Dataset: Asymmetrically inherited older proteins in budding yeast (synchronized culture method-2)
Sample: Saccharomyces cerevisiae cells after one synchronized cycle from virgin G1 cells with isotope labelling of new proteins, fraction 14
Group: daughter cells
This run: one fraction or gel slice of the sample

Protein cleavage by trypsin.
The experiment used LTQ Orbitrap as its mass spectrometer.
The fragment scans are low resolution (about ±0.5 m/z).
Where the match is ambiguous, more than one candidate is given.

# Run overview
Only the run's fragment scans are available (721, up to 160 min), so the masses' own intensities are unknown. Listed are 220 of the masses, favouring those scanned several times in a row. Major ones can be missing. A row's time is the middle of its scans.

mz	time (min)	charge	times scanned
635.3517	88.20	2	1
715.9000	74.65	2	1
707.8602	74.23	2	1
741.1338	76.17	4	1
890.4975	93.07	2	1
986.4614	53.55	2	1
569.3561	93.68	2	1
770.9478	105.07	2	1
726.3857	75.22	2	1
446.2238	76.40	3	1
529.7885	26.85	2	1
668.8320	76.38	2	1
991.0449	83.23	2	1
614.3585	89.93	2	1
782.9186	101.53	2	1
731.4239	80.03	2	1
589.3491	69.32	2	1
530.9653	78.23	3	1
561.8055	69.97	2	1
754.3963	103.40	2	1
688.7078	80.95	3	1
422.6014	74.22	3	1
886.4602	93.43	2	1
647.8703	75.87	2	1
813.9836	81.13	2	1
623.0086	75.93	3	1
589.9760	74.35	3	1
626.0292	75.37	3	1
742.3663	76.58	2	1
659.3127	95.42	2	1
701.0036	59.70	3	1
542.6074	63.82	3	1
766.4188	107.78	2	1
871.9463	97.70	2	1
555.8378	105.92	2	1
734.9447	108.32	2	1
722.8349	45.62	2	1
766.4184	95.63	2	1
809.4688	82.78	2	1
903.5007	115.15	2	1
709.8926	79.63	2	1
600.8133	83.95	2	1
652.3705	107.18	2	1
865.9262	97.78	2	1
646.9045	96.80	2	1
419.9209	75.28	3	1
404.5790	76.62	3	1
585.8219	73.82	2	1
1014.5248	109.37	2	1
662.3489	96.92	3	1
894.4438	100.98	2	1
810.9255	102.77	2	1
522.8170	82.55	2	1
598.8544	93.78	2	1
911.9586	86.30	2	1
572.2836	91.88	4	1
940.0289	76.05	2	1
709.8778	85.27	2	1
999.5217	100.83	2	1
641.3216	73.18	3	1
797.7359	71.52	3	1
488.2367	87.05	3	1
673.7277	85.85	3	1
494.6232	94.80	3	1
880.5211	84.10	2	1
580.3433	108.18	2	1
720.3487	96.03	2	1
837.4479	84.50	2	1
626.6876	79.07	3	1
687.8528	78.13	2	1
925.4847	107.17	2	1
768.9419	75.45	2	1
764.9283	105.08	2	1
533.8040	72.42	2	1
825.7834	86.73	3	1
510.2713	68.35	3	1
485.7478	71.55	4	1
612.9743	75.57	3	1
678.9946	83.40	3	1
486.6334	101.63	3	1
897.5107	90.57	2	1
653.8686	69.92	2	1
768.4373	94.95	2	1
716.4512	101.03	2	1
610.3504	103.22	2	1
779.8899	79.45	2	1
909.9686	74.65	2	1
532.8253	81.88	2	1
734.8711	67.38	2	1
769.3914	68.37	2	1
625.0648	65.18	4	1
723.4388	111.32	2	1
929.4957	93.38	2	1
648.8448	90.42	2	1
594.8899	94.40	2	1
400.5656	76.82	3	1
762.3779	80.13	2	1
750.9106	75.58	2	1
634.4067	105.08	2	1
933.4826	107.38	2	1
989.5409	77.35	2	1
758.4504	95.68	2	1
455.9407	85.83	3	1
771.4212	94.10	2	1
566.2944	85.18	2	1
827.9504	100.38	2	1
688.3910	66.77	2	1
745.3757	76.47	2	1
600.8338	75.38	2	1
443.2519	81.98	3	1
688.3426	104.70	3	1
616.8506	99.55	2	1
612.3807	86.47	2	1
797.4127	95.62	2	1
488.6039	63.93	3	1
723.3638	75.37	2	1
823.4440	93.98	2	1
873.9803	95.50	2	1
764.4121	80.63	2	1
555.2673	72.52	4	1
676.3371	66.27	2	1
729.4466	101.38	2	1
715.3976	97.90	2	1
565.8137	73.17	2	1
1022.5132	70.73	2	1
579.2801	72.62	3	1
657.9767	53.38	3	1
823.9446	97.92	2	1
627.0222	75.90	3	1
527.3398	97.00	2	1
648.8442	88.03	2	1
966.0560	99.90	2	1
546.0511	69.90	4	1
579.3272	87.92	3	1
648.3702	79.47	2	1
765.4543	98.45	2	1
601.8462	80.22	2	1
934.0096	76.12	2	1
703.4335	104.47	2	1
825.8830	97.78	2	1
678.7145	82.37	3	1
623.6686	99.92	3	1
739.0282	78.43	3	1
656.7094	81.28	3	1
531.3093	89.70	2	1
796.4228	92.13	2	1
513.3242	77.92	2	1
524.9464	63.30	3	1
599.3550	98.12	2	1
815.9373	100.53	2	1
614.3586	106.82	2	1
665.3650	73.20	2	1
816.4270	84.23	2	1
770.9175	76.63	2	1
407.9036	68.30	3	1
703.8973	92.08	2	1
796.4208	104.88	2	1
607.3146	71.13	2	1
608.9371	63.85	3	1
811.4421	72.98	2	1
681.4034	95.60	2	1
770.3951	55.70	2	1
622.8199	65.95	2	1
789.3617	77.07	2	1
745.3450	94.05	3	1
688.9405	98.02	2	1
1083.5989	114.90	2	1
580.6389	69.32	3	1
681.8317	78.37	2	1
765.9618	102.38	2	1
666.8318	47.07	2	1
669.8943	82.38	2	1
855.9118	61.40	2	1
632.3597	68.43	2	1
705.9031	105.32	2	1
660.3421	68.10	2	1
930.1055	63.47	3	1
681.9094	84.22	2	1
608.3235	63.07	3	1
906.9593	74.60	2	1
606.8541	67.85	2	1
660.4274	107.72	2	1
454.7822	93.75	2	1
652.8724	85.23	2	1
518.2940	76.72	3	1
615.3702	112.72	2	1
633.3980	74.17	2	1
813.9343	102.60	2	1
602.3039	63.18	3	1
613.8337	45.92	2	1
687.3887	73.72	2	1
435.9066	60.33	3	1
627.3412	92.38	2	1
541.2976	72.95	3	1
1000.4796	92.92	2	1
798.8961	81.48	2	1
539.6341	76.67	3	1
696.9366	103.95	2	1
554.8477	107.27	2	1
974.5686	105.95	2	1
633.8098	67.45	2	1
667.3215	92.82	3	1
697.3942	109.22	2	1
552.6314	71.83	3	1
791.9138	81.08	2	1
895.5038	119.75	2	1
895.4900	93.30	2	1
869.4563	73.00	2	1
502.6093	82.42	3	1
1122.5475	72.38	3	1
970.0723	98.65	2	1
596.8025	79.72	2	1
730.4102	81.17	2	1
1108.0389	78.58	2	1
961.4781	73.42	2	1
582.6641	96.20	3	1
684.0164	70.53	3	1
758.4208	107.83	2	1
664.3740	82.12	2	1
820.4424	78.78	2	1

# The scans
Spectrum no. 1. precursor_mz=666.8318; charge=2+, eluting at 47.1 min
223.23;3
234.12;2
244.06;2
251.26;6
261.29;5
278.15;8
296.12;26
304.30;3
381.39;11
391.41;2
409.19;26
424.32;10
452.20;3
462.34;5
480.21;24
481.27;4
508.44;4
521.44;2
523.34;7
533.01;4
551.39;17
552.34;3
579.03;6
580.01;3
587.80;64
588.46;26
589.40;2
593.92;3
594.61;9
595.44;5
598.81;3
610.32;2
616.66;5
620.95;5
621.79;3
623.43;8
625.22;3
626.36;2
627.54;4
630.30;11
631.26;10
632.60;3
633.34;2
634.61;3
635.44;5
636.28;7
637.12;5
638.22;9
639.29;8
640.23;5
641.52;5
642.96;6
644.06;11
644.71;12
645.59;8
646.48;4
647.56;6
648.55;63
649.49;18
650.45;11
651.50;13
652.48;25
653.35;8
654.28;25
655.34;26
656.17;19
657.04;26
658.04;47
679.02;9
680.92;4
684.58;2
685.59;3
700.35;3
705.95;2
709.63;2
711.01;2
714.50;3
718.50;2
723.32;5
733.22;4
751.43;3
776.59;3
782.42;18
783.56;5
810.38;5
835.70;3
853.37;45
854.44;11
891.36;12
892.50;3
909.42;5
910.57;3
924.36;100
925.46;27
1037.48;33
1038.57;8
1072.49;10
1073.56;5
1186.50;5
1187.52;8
Potential peptides:
  TGHIAADGSVYNK - 99%
Source protein: Hexokinase-1 (HXK1, P04806)
Peaks accounted for:
244.06,y2-NH3
278.15,b3-H2O
296.12,b3
409.19,b4
424.32,y3
452.20,a5
480.21,b5
481.27,b5 isotope
551.39,b6
552.34,b6 isotope
587.80,y11++
610.32,y5
658.04,prec-H2O++
723.32,b8
782.42,y7
783.56,y7 isotope
810.38,b9
853.37,y8
854.44,y8 isotope
891.36,b10-H2O
892.50,b10-H2O isotope
909.42,b10
910.57,b10 isotope
924.36,y9
925.46,y9 isotope
1037.48,y10
1038.57,y10 isotope
1072.49,b11
1073.56,b11 isotope
1186.50,b12

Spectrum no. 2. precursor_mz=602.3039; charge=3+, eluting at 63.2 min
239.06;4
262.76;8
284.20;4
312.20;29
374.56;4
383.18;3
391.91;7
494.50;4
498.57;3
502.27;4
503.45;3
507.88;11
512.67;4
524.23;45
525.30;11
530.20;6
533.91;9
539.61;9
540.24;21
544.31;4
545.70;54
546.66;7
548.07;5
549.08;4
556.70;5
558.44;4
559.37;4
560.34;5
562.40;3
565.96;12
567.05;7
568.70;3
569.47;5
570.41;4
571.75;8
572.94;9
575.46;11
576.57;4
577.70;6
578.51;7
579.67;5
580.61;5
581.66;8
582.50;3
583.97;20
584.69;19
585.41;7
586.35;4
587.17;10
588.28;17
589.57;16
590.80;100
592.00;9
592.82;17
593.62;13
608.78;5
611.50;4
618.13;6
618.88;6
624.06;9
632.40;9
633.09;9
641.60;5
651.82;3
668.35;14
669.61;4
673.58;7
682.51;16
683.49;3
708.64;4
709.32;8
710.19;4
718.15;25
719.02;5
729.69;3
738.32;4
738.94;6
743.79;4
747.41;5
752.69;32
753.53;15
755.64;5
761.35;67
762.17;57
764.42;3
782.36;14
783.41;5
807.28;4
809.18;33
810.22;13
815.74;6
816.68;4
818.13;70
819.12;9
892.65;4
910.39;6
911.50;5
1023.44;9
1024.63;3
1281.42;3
Potential peptides:
  GLLSAEHTTLNGSPDHR - 99%
Source protein: Cysteine desulfurase, mitochondrial (NFS1, P25374)
Peaks accounted for:
262.76,y4++
284.20,b3
312.20,y2
507.88,y14+++
524.23,y4
525.30,y4 isotope
545.70,y15+++
569.47,b11++
632.40,b13-H2O++
668.35,y6
682.51,y12++
718.15,y13++
747.41,b15++
761.35,y14++
782.36,y7
783.41,y7 isotope
818.13,y15++
910.39,b9
1023.44,b10
1024.63,b10 isotope

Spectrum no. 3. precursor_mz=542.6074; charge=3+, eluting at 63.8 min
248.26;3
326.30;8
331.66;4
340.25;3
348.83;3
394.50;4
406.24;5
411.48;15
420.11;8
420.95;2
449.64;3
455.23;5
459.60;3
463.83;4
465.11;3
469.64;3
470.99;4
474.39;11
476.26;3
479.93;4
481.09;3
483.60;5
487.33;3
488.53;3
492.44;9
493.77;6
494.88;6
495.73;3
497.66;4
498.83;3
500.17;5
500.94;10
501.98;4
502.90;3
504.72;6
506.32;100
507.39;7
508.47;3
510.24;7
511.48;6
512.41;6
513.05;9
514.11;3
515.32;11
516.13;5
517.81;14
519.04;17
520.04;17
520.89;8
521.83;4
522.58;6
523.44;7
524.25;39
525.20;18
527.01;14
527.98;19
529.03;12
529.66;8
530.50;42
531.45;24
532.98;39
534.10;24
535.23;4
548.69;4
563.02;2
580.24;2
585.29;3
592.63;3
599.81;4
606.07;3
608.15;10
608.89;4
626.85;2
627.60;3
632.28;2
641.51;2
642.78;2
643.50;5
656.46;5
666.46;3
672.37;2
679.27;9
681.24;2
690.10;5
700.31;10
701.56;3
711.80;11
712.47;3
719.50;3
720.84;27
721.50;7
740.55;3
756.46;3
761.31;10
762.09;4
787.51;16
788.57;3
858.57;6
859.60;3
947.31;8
Potential peptides:
  NAEHQVC[+57.0215]SGILYTK[+6.0201] - 99%
Source protein: Pleckstrin homology domain protein OPY1 (OPY1, P38271)
Peaks accounted for:
411.48,b7-H2O++
420.11,b7++
474.39,y8++
492.44,b9++
524.25,y9++
530.50,y4
580.24,b5
643.50,y5
679.27,b6
700.31,y6
720.84,y12++
787.51,y7
788.57,y7 isotope

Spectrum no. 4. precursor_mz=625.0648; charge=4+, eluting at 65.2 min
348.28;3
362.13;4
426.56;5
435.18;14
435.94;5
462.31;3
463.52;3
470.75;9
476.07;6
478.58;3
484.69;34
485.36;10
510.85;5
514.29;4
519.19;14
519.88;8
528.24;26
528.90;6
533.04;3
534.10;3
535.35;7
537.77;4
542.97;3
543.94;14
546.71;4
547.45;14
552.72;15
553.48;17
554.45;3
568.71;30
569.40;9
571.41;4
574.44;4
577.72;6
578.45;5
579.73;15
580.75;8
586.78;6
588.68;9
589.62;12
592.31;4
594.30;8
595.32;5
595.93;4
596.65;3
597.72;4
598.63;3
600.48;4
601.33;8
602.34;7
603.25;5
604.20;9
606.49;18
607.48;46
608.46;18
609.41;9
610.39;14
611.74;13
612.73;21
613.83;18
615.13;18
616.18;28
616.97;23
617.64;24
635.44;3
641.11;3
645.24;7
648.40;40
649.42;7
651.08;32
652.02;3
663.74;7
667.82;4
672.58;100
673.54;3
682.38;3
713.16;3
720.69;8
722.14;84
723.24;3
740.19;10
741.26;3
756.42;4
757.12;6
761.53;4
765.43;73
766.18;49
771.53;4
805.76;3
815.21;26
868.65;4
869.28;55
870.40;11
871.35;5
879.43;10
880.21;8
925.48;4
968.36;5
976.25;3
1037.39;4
Potential peptides:
  NASHC[+57.0215]AVEVSVDKPQNITPTTTK - 99%
Source protein: DNA polymerase alpha catalytic subunit A (POL1, P13382)
Peaks accounted for:
435.18,b8++
484.69,b9++
528.24,b10++
543.94,y15+++
547.45,y5
615.13,y11++
617.64,b17+++
648.40,y6
649.42,y6 isotope
651.08,b18+++
672.58,y12++
722.14,y13++
740.19,b7
741.26,b7 isotope
761.53,y7
765.43,y14++
815.21,y15++
869.28,b16++ or b8
879.43,y16++
968.36,b9

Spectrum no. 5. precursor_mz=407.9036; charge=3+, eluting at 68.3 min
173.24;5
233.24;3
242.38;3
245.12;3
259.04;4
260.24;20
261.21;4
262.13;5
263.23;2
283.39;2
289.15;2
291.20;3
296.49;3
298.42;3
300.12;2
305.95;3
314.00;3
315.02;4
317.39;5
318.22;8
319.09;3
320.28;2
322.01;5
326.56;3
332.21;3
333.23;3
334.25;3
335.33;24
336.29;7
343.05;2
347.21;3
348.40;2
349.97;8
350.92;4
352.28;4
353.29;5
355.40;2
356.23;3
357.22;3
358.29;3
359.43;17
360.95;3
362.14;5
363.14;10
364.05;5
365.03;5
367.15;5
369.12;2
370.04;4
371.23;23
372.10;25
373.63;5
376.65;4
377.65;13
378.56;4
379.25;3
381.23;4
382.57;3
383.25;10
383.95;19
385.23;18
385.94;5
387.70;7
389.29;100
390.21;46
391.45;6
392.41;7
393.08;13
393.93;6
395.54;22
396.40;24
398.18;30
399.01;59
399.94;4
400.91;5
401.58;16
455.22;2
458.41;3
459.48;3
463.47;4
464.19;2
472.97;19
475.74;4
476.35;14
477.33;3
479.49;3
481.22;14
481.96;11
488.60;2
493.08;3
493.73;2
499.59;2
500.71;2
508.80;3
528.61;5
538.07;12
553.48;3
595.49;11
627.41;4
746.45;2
Potential peptides:
  FIHTQLSEIK[+6.0201] - 95%
Source protein: Nucleoporin NUP192 (NUP192, P47054)
Peaks accounted for:
395.54,y3
398.18,b3
481.22,y8++ or b4-H2O
538.07,y9++
595.49,y5
627.41,b5

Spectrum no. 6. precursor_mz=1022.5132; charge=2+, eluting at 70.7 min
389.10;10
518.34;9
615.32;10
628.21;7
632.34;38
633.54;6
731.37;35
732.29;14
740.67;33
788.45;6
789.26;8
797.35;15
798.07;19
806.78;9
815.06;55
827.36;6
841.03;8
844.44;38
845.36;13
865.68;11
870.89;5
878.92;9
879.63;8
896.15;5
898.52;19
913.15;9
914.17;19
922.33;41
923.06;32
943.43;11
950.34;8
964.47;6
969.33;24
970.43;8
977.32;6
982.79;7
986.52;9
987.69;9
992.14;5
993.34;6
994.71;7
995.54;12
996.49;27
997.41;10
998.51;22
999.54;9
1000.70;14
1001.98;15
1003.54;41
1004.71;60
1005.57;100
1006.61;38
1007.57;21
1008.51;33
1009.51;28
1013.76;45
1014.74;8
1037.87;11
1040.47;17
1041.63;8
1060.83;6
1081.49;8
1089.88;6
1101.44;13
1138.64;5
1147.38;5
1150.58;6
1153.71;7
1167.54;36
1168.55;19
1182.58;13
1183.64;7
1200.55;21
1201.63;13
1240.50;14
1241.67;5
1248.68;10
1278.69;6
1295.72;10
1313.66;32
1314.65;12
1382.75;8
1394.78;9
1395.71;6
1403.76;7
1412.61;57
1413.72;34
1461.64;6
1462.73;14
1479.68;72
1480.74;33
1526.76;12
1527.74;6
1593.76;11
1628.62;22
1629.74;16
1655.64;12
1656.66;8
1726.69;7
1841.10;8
Potential peptides:
  SISYNPSQHSVLVNEANGK - 99%
Source protein: Coatomer subunit alpha (COP1, P53622)
Peaks accounted for:
389.10,y4
518.34,y5
615.32,y6-NH3
632.34,y6
633.54,y6 isotope
731.37,y7
740.67,y14++
788.45,y15-H2O++
797.35,y15++
827.36,y8-NH3
844.44,y8
845.36,y8 isotope
878.92,y16++
922.33,y17++
943.43,y9
996.49,b9-H2O
1013.76,prec-H2O++
1101.44,b10
1150.58,y11-NH3
1167.54,y11
1168.55,y11 isotope
1182.58,b11-H2O
1200.55,b11
1201.63,b11 isotope
1278.69,y12-NH3
1295.72,y12
1313.66,b12
1314.65,b12 isotope
1382.75,y13
1394.78,b13-H2O
1412.61,b13
1413.72,b13 isotope
1461.64,y14-H2O
1462.73,y14-NH3
1479.68,y14
1480.74,y14 isotope
1526.76,b14
1527.74,b14 isotope
1593.76,y15
1726.69,b16

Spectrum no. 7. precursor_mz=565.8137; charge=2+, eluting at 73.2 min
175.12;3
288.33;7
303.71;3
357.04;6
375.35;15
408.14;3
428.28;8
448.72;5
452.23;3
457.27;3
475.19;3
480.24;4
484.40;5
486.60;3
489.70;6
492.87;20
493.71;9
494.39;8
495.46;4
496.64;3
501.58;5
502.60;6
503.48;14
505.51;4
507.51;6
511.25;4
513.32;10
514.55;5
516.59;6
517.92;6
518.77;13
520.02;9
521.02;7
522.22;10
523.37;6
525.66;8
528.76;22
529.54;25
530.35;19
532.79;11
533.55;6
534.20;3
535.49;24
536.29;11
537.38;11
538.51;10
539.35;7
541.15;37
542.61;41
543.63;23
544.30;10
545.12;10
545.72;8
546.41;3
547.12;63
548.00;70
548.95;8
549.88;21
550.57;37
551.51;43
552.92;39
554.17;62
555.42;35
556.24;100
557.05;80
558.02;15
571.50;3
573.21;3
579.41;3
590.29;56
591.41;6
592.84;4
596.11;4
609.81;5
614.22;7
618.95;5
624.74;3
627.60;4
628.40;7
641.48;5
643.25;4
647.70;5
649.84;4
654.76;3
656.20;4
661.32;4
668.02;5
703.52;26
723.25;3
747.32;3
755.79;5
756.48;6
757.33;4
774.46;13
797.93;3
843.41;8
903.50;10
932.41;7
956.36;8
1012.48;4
Potential peptides:
  AGVEAISQSLR - 99%
Source protein: Proteasome subunit alpha type-6 (PRE5, P40302)
Peaks accounted for:
175.12,y1
288.33,y2
375.35,y3
428.28,b5
503.48,y4
513.32,a6
541.15,b6
590.29,y5
591.41,y5 isotope
628.40,b7
703.52,y6
774.46,y7
843.41,b9
903.50,y8
956.36,b10

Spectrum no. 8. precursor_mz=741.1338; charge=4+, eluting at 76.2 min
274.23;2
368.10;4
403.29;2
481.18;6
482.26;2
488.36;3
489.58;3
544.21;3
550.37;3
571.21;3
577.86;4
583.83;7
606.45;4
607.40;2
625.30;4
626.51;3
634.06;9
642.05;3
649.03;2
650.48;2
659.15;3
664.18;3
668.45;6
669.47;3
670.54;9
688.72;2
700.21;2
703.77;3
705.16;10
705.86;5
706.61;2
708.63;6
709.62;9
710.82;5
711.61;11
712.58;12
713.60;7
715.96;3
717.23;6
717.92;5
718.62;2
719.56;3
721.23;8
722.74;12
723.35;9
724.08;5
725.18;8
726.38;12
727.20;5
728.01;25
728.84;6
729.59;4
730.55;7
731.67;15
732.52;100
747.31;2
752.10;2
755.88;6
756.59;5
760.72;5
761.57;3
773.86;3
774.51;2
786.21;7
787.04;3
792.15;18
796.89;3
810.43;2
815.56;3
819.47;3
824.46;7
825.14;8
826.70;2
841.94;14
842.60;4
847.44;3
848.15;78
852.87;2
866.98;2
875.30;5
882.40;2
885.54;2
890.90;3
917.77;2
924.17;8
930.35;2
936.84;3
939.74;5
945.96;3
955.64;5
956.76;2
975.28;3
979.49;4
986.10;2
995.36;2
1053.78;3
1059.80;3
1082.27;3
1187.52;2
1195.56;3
Potential peptides:
  EYKPAPLTLAETHSPNASVENSHTIVR - 99%
Source protein: Protein SST2 (SST2, P11972)
Peaks accounted for:
274.23,y2
488.36,y4
625.30,y5
712.58,y13++ or y6
726.38,b13++
792.15,y22+++
841.94,y24-H2O+++
848.15,y24+++
955.64,y8
956.76,y8 isotope

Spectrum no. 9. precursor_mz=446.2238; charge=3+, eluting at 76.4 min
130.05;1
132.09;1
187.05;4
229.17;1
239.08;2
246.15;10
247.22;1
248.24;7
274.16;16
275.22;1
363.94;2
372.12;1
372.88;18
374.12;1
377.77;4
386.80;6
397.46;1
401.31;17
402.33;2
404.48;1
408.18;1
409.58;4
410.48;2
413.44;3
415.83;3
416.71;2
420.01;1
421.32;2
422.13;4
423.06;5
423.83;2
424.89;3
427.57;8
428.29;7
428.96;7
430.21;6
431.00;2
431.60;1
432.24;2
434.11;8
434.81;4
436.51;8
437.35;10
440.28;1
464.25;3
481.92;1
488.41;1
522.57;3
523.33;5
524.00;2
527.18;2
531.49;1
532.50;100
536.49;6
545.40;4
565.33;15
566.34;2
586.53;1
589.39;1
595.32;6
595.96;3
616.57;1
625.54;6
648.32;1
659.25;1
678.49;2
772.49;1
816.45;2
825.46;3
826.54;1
Potential peptides:
  SWTHFITSETK - 99%
Source protein: Casein kinase II subunit alpha' (CKA2, P19454)
Peaks accounted for:
246.15,a2
248.24,y2
274.16,b2
386.80,b6++
413.44,y7++
437.35,b7++
464.25,y4
532.50,y9++
545.40,b9++
565.33,y5
566.34,y5 isotope
595.96,b10++
625.54,y10++
678.49,y6
825.46,y7
826.54,y7 isotope

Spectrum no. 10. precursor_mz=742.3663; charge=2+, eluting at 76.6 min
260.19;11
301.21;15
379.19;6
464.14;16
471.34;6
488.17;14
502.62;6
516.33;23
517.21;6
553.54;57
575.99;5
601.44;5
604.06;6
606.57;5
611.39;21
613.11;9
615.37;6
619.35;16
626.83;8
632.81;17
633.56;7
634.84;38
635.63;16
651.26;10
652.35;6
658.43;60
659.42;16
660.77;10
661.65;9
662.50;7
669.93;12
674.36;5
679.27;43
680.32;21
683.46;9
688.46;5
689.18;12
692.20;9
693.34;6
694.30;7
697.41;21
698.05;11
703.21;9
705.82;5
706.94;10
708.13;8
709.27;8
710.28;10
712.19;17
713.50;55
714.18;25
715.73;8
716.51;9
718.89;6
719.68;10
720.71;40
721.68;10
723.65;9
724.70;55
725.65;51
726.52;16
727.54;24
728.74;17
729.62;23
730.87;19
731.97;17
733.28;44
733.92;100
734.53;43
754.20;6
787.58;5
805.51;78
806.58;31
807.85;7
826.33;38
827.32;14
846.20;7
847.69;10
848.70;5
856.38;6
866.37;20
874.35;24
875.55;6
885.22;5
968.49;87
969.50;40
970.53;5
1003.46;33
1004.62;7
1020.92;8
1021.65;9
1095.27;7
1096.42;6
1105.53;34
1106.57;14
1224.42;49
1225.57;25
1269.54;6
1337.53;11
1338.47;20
Potential peptides:
  TNYHYFPTAELK - 99%
Source protein: Pro-apoptotic serine protease NMA111 (NMA111, P53920)
Peaks accounted for:
260.19,y2
379.19,b3
488.17,a4
516.33,b4
517.21,b4 isotope
553.54,y9++
634.84,y10++
651.26,a5
658.43,y6
659.42,y6 isotope
679.27,b5
680.32,b5 isotope
733.28,prec-H2O++
805.51,y7
806.58,y7 isotope
826.33,b6
827.32,b6 isotope
968.49,y8
969.50,y8 isotope
1105.53,y9
1106.57,y9 isotope
1224.42,b10
1225.57,b10 isotope
1337.53,b11

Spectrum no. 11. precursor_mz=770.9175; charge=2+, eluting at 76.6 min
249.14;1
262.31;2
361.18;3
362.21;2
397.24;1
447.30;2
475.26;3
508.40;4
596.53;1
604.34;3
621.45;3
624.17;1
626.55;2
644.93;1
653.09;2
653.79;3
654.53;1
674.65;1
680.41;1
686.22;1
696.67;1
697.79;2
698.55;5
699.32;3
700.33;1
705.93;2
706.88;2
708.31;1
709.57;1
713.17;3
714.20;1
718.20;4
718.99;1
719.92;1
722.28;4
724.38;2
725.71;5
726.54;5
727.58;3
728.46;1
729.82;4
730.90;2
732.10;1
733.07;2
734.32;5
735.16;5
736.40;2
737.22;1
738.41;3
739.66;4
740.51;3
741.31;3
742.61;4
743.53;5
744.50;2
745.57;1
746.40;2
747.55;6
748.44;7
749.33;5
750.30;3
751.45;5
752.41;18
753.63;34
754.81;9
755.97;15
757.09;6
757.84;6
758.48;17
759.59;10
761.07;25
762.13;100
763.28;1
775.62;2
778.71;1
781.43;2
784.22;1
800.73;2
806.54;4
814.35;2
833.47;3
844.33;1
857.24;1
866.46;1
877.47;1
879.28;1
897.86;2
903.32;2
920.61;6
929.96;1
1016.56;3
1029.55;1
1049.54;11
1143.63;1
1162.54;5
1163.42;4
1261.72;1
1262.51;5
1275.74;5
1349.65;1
Potential peptides:
  QHLIENGQLFVSR - 99%
Source protein: Translation initiation factor eIF2B subunit alpha (GCN3, P14741)
Peaks accounted for:
262.31,y2
475.26,b4-NH3
508.40,y4
706.88,y12++
762.13,prec-H2O++
806.54,y7
1016.56,b9-NH3
1049.54,y9
1262.51,b11-NH3
1275.74,y11

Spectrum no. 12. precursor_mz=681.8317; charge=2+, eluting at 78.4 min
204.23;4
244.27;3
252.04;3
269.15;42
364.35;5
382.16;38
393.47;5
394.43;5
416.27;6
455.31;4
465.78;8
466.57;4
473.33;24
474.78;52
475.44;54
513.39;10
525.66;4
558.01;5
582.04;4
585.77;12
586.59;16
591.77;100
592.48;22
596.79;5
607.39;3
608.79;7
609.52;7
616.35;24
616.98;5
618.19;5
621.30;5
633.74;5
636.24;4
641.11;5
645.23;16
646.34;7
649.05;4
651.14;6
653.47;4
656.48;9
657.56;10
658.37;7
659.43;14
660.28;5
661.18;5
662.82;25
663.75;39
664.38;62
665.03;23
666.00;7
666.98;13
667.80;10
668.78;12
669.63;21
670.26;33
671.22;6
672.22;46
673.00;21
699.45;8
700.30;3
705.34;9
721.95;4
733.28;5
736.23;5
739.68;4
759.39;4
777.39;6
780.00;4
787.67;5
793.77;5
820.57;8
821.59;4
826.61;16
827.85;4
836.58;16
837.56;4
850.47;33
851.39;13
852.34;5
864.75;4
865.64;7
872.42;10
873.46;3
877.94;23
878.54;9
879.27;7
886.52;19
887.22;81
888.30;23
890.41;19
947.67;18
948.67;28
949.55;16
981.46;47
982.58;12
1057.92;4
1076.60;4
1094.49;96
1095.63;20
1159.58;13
Potential peptides:
  MHLMYTLGPDGK - 99%
Source protein: H/ACA ribonucleoprotein complex subunit NOP10 (NOP10, Q6Q547)
Peaks accounted for:
204.23,y2
269.15,b2
382.16,b3
416.27,y4
455.31,y5-H2O
473.33,y5
616.35,y11++
759.39,b6-H2O
777.39,b6
850.47,y8
851.39,y8 isotope
872.42,b7-H2O
873.46,b7-H2O isotope
890.41,b7
981.46,y9
982.58,y9 isotope
1076.60,y10-H2O
1094.49,y10
1095.63,y10 isotope
1159.58,b10

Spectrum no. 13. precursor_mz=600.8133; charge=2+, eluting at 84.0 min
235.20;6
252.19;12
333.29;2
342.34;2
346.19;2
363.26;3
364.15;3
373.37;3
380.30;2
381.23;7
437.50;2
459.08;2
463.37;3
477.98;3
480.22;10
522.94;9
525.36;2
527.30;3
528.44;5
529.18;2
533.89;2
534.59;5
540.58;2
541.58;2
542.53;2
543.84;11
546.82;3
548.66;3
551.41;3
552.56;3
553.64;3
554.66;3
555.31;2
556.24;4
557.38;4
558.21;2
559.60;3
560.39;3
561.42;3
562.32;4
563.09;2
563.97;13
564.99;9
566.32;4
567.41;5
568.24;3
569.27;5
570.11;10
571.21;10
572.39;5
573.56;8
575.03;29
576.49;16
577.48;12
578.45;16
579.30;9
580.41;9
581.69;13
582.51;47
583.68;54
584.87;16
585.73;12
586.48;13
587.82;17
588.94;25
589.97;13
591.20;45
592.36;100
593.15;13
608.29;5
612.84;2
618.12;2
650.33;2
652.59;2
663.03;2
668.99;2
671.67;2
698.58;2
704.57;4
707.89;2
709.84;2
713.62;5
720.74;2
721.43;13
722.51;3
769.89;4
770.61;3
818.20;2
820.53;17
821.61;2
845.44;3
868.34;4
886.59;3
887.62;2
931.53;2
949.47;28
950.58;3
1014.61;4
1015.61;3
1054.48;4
Potential peptides:
  NHEVLGAFWK - 99%
Source protein: Protein Kish (KSH1, Q8TGJ3)
Peaks accounted for:
235.20,b2-NH3
252.19,b2
363.26,b3-H2O
381.23,b3
480.22,b4 or y3
543.84,y9++
551.41,y4
608.29,y5
650.33,b6
721.43,y6 or b7
820.53,y7
821.61,y7 isotope
868.34,b8
931.53,y8-H2O
949.47,y8
950.58,y8 isotope
1054.48,b9

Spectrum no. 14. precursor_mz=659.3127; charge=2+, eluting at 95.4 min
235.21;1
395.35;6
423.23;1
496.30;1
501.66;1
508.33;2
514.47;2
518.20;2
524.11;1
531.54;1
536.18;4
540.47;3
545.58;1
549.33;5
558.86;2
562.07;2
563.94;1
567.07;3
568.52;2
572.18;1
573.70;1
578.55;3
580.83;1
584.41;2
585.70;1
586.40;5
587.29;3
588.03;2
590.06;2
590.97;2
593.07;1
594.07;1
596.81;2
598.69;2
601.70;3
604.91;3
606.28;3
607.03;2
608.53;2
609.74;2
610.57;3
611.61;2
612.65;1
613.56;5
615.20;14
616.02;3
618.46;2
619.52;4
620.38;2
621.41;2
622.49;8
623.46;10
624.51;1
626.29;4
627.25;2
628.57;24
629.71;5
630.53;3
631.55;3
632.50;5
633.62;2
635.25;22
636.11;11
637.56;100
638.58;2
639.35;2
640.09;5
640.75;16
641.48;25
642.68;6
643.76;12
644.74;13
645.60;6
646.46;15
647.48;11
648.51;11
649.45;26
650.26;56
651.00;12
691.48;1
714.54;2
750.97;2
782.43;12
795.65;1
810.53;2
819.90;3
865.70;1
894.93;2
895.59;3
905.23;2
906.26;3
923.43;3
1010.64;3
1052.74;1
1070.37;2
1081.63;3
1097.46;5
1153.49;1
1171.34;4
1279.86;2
Potential peptides:
  GYSDIC[+57.0215]NIFTK - 99%
Source protein: Acid phosphatase PHO12 (PHO12, P38693) (or a close relative)
Peaks accounted for:
518.20,b5-H2O
536.18,b5
549.33,y9++
622.49,y5
650.26,prec-H2O++
782.43,y6
923.43,b8
1010.64,y8
1070.37,b9
1097.46,y9

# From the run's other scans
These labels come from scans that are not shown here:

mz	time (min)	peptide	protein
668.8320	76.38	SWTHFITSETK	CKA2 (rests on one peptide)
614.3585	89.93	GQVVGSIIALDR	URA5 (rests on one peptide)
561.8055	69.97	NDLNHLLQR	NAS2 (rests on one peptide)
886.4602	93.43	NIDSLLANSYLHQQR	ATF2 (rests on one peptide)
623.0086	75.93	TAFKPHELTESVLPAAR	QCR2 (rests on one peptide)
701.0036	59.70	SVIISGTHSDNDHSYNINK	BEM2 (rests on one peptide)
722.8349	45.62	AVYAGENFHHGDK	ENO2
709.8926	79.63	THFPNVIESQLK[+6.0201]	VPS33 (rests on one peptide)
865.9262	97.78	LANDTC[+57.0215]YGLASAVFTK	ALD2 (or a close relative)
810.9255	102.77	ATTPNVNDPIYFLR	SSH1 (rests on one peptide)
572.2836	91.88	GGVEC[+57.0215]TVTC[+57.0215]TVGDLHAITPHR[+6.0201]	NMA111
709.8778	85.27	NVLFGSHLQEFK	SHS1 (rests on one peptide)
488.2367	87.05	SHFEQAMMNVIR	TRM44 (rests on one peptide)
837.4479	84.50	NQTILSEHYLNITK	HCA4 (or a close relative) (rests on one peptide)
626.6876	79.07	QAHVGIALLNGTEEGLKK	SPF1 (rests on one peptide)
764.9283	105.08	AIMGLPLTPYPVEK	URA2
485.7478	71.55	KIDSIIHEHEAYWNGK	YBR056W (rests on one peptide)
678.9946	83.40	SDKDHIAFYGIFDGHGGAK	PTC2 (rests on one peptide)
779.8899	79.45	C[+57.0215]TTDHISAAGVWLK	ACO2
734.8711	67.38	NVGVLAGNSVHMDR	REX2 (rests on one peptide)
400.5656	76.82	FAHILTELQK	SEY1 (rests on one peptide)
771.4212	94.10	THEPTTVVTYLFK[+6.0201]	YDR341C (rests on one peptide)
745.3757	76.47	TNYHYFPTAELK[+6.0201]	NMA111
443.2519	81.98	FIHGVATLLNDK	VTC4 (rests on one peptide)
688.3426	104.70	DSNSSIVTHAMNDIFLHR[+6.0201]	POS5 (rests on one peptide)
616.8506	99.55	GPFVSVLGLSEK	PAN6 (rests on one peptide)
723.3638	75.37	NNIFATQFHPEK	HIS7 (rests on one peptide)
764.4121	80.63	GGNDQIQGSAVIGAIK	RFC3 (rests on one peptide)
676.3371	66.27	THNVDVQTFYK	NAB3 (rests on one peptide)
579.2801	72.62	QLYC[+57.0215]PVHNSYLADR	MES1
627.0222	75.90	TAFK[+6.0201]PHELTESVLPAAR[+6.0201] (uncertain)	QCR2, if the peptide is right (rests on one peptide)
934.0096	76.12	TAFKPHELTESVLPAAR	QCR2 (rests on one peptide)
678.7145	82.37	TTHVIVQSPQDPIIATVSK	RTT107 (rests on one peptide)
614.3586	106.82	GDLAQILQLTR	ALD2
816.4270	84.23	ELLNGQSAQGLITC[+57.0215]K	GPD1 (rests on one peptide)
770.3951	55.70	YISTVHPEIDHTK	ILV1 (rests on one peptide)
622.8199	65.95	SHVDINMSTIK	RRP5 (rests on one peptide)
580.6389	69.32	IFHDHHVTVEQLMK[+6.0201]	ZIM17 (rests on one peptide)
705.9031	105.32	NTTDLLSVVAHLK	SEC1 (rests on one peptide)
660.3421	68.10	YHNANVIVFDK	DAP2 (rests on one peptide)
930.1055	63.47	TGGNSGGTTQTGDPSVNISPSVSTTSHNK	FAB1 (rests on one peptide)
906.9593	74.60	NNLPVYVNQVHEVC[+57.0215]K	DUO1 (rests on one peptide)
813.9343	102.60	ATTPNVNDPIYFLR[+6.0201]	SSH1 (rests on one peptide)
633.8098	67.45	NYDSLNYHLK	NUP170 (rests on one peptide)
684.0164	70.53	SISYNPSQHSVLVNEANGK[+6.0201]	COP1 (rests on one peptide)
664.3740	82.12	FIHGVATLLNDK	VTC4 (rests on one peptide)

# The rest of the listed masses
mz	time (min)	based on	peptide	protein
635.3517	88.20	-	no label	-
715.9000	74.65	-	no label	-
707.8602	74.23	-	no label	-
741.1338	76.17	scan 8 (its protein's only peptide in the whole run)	EYKPAPLTLAETHSPNASVENSHTIVR	SST2 (rests on one peptide)
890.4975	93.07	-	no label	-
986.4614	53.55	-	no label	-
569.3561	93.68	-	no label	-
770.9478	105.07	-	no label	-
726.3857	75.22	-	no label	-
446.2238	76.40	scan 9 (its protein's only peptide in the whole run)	SWTHFITSETK	CKA2 (rests on one peptide)
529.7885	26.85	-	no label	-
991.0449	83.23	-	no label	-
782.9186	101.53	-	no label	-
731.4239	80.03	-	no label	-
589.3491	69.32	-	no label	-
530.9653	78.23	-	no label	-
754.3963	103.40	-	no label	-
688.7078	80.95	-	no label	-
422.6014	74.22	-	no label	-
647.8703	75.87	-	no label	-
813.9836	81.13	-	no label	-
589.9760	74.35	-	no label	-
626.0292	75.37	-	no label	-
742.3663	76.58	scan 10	TNYHYFPTAELK	NMA111
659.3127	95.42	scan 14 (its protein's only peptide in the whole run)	GYSDIC[+57.0215]NIFTK	PHO12 (or a close relative) (rests on one peptide)
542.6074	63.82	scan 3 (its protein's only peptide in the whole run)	NAEHQVC[+57.0215]SGILYTK[+6.0201]	OPY1 (rests on one peptide)
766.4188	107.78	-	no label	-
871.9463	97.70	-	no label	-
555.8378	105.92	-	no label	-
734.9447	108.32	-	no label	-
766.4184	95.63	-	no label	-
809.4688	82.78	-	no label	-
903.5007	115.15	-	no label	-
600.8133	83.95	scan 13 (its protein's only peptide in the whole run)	NHEVLGAFWK	KSH1 (rests on one peptide)
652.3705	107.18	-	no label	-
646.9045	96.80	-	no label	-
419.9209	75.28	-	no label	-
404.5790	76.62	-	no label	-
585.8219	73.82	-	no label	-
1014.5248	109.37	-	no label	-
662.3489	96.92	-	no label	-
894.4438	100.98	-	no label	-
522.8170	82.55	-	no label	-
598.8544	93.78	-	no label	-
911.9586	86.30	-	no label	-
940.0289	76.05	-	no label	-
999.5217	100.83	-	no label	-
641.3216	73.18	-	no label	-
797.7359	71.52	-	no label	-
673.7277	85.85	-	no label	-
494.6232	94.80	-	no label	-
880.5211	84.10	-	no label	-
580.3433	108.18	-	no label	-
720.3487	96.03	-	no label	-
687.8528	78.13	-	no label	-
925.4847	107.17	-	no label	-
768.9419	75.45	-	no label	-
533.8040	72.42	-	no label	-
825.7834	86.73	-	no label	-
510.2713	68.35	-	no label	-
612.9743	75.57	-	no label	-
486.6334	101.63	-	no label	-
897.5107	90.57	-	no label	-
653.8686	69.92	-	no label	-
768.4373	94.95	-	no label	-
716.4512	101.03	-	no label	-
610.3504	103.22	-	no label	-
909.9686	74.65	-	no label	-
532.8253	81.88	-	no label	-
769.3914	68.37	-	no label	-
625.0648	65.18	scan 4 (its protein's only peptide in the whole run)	NASHC[+57.0215]AVEVSVDKPQNITPTTTK	POL1 (rests on one peptide)
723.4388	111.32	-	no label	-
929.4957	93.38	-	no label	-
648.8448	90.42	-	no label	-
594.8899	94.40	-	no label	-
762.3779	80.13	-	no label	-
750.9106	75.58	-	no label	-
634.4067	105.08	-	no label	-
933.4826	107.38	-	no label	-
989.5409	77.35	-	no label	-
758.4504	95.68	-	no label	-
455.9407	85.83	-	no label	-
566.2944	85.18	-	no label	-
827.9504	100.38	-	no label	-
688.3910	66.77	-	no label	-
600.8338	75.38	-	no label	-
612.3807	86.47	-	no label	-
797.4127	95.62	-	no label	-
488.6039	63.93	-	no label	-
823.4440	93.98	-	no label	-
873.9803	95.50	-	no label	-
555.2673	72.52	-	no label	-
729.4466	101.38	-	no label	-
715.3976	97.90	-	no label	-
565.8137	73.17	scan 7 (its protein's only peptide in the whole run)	AGVEAISQSLR	PRE5 (rests on one peptide)
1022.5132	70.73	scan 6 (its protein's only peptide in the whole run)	SISYNPSQHSVLVNEANGK	COP1 (rests on one peptide)
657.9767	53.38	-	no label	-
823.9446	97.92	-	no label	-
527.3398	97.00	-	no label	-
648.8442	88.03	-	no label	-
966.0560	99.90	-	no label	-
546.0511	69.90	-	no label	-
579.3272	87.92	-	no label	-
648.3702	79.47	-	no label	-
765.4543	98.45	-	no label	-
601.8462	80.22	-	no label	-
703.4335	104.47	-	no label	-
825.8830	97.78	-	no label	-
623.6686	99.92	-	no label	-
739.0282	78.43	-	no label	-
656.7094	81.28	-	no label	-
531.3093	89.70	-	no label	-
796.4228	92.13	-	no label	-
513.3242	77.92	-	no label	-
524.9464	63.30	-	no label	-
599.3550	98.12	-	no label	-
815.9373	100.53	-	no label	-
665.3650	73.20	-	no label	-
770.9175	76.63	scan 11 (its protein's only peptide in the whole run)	QHLIENGQLFVSR	GCN3 (rests on one peptide)
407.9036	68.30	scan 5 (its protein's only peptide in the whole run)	FIHTQLSEIK[+6.0201]	NUP192 (rests on one peptide)
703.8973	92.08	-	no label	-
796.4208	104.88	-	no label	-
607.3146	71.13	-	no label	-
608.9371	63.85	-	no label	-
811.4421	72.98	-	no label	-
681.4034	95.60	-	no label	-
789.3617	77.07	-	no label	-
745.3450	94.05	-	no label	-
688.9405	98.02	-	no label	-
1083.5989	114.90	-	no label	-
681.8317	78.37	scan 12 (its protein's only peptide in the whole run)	MHLMYTLGPDGK	NOP10 (rests on one peptide)
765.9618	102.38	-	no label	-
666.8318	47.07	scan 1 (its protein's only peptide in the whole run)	TGHIAADGSVYNK	HXK1 (rests on one peptide)
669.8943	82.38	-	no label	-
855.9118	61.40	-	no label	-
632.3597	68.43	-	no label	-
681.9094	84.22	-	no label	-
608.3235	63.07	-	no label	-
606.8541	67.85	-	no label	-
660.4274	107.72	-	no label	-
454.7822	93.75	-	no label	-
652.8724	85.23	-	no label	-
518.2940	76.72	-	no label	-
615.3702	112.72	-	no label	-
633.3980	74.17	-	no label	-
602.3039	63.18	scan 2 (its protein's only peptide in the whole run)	GLLSAEHTTLNGSPDHR	NFS1 (rests on one peptide)
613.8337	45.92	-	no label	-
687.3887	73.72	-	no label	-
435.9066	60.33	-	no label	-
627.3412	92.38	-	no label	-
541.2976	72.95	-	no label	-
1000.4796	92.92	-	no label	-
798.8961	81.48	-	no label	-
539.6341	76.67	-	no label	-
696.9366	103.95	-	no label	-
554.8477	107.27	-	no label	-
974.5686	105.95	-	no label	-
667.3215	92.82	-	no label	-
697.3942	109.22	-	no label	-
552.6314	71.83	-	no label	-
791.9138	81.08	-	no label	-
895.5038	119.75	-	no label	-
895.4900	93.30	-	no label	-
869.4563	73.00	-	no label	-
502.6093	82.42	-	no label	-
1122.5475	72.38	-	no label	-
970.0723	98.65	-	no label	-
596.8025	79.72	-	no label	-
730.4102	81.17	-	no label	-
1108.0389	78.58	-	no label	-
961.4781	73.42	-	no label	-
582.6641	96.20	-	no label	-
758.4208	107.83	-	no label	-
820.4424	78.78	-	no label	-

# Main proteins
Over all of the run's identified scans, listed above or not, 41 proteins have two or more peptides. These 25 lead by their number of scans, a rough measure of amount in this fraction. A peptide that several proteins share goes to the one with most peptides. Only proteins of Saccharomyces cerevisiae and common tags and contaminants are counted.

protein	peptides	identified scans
Enolase 2 (ENO2, P00925)	4	12
Fructose-bisphosphate aldolase (FBA1, P14540)	3	10
Phosphoglycerate kinase (PGK1, P00560)	3	5
Homocitrate dehydratase, mitochondrial (ACO2, P39533)	2	5
Fatty acid synthase subunit alpha (FAS2, P19097)	4	4
Elongation factor 2 (EFT1, P32324)	4	4
Multifunctional protein URA2 (URA2, P07259)	4	4
Ribosome-associated molecular chaperone SSB2 (SSB2, P40150)	3	4
ATP-dependent 6-phosphofructokinase subunit beta (PFK2, P16862)	3	4
UTP--glucose-1-phosphate uridylyltransferase (UGP1, P32861)	2	4
Pyruvate kinase 1 (CDC19, P00549)	3	3
ATP-dependent 6-phosphofructokinase subunit alpha (PFK1, P16861)	3	3
Adenosylhomocysteinase (SAH1, P39954)	3	3
ATP synthase subunit beta, mitochondrial (ATP2, P00830)	3	3
Pro-apoptotic serine protease NMA111 (NMA111, P53920)	2	3
Large ribosomal subunit protein eL8A (RPL8A, P17076)	2	3
Small ribosomal subunit protein uS3 (RPS3, P05750)	2	3
ATP-dependent RNA helicase DBP2 (DBP2, P24783)	2	3
Dihydrolipoyl dehydrogenase, mitochondrial (LPD1, P09624)	2	3
GMP synthase [glutamine-hydrolyzing] (GUA1, P38625)	2	3
Acetolactate synthase small subunit, mitochondrial (ILV6, P25605)	2	3
Large ribosomal subunit protein uL14A (RPL23A, P0CX41)	2	3
Methionine--tRNA ligase, cytoplasmic (MES1, P00958)	2	3
Acetyl-CoA carboxylase (ACC1, Q00955)	2	2
Heat shock protein SSA1 (SSA1, P10591) (or a close relative)	2	2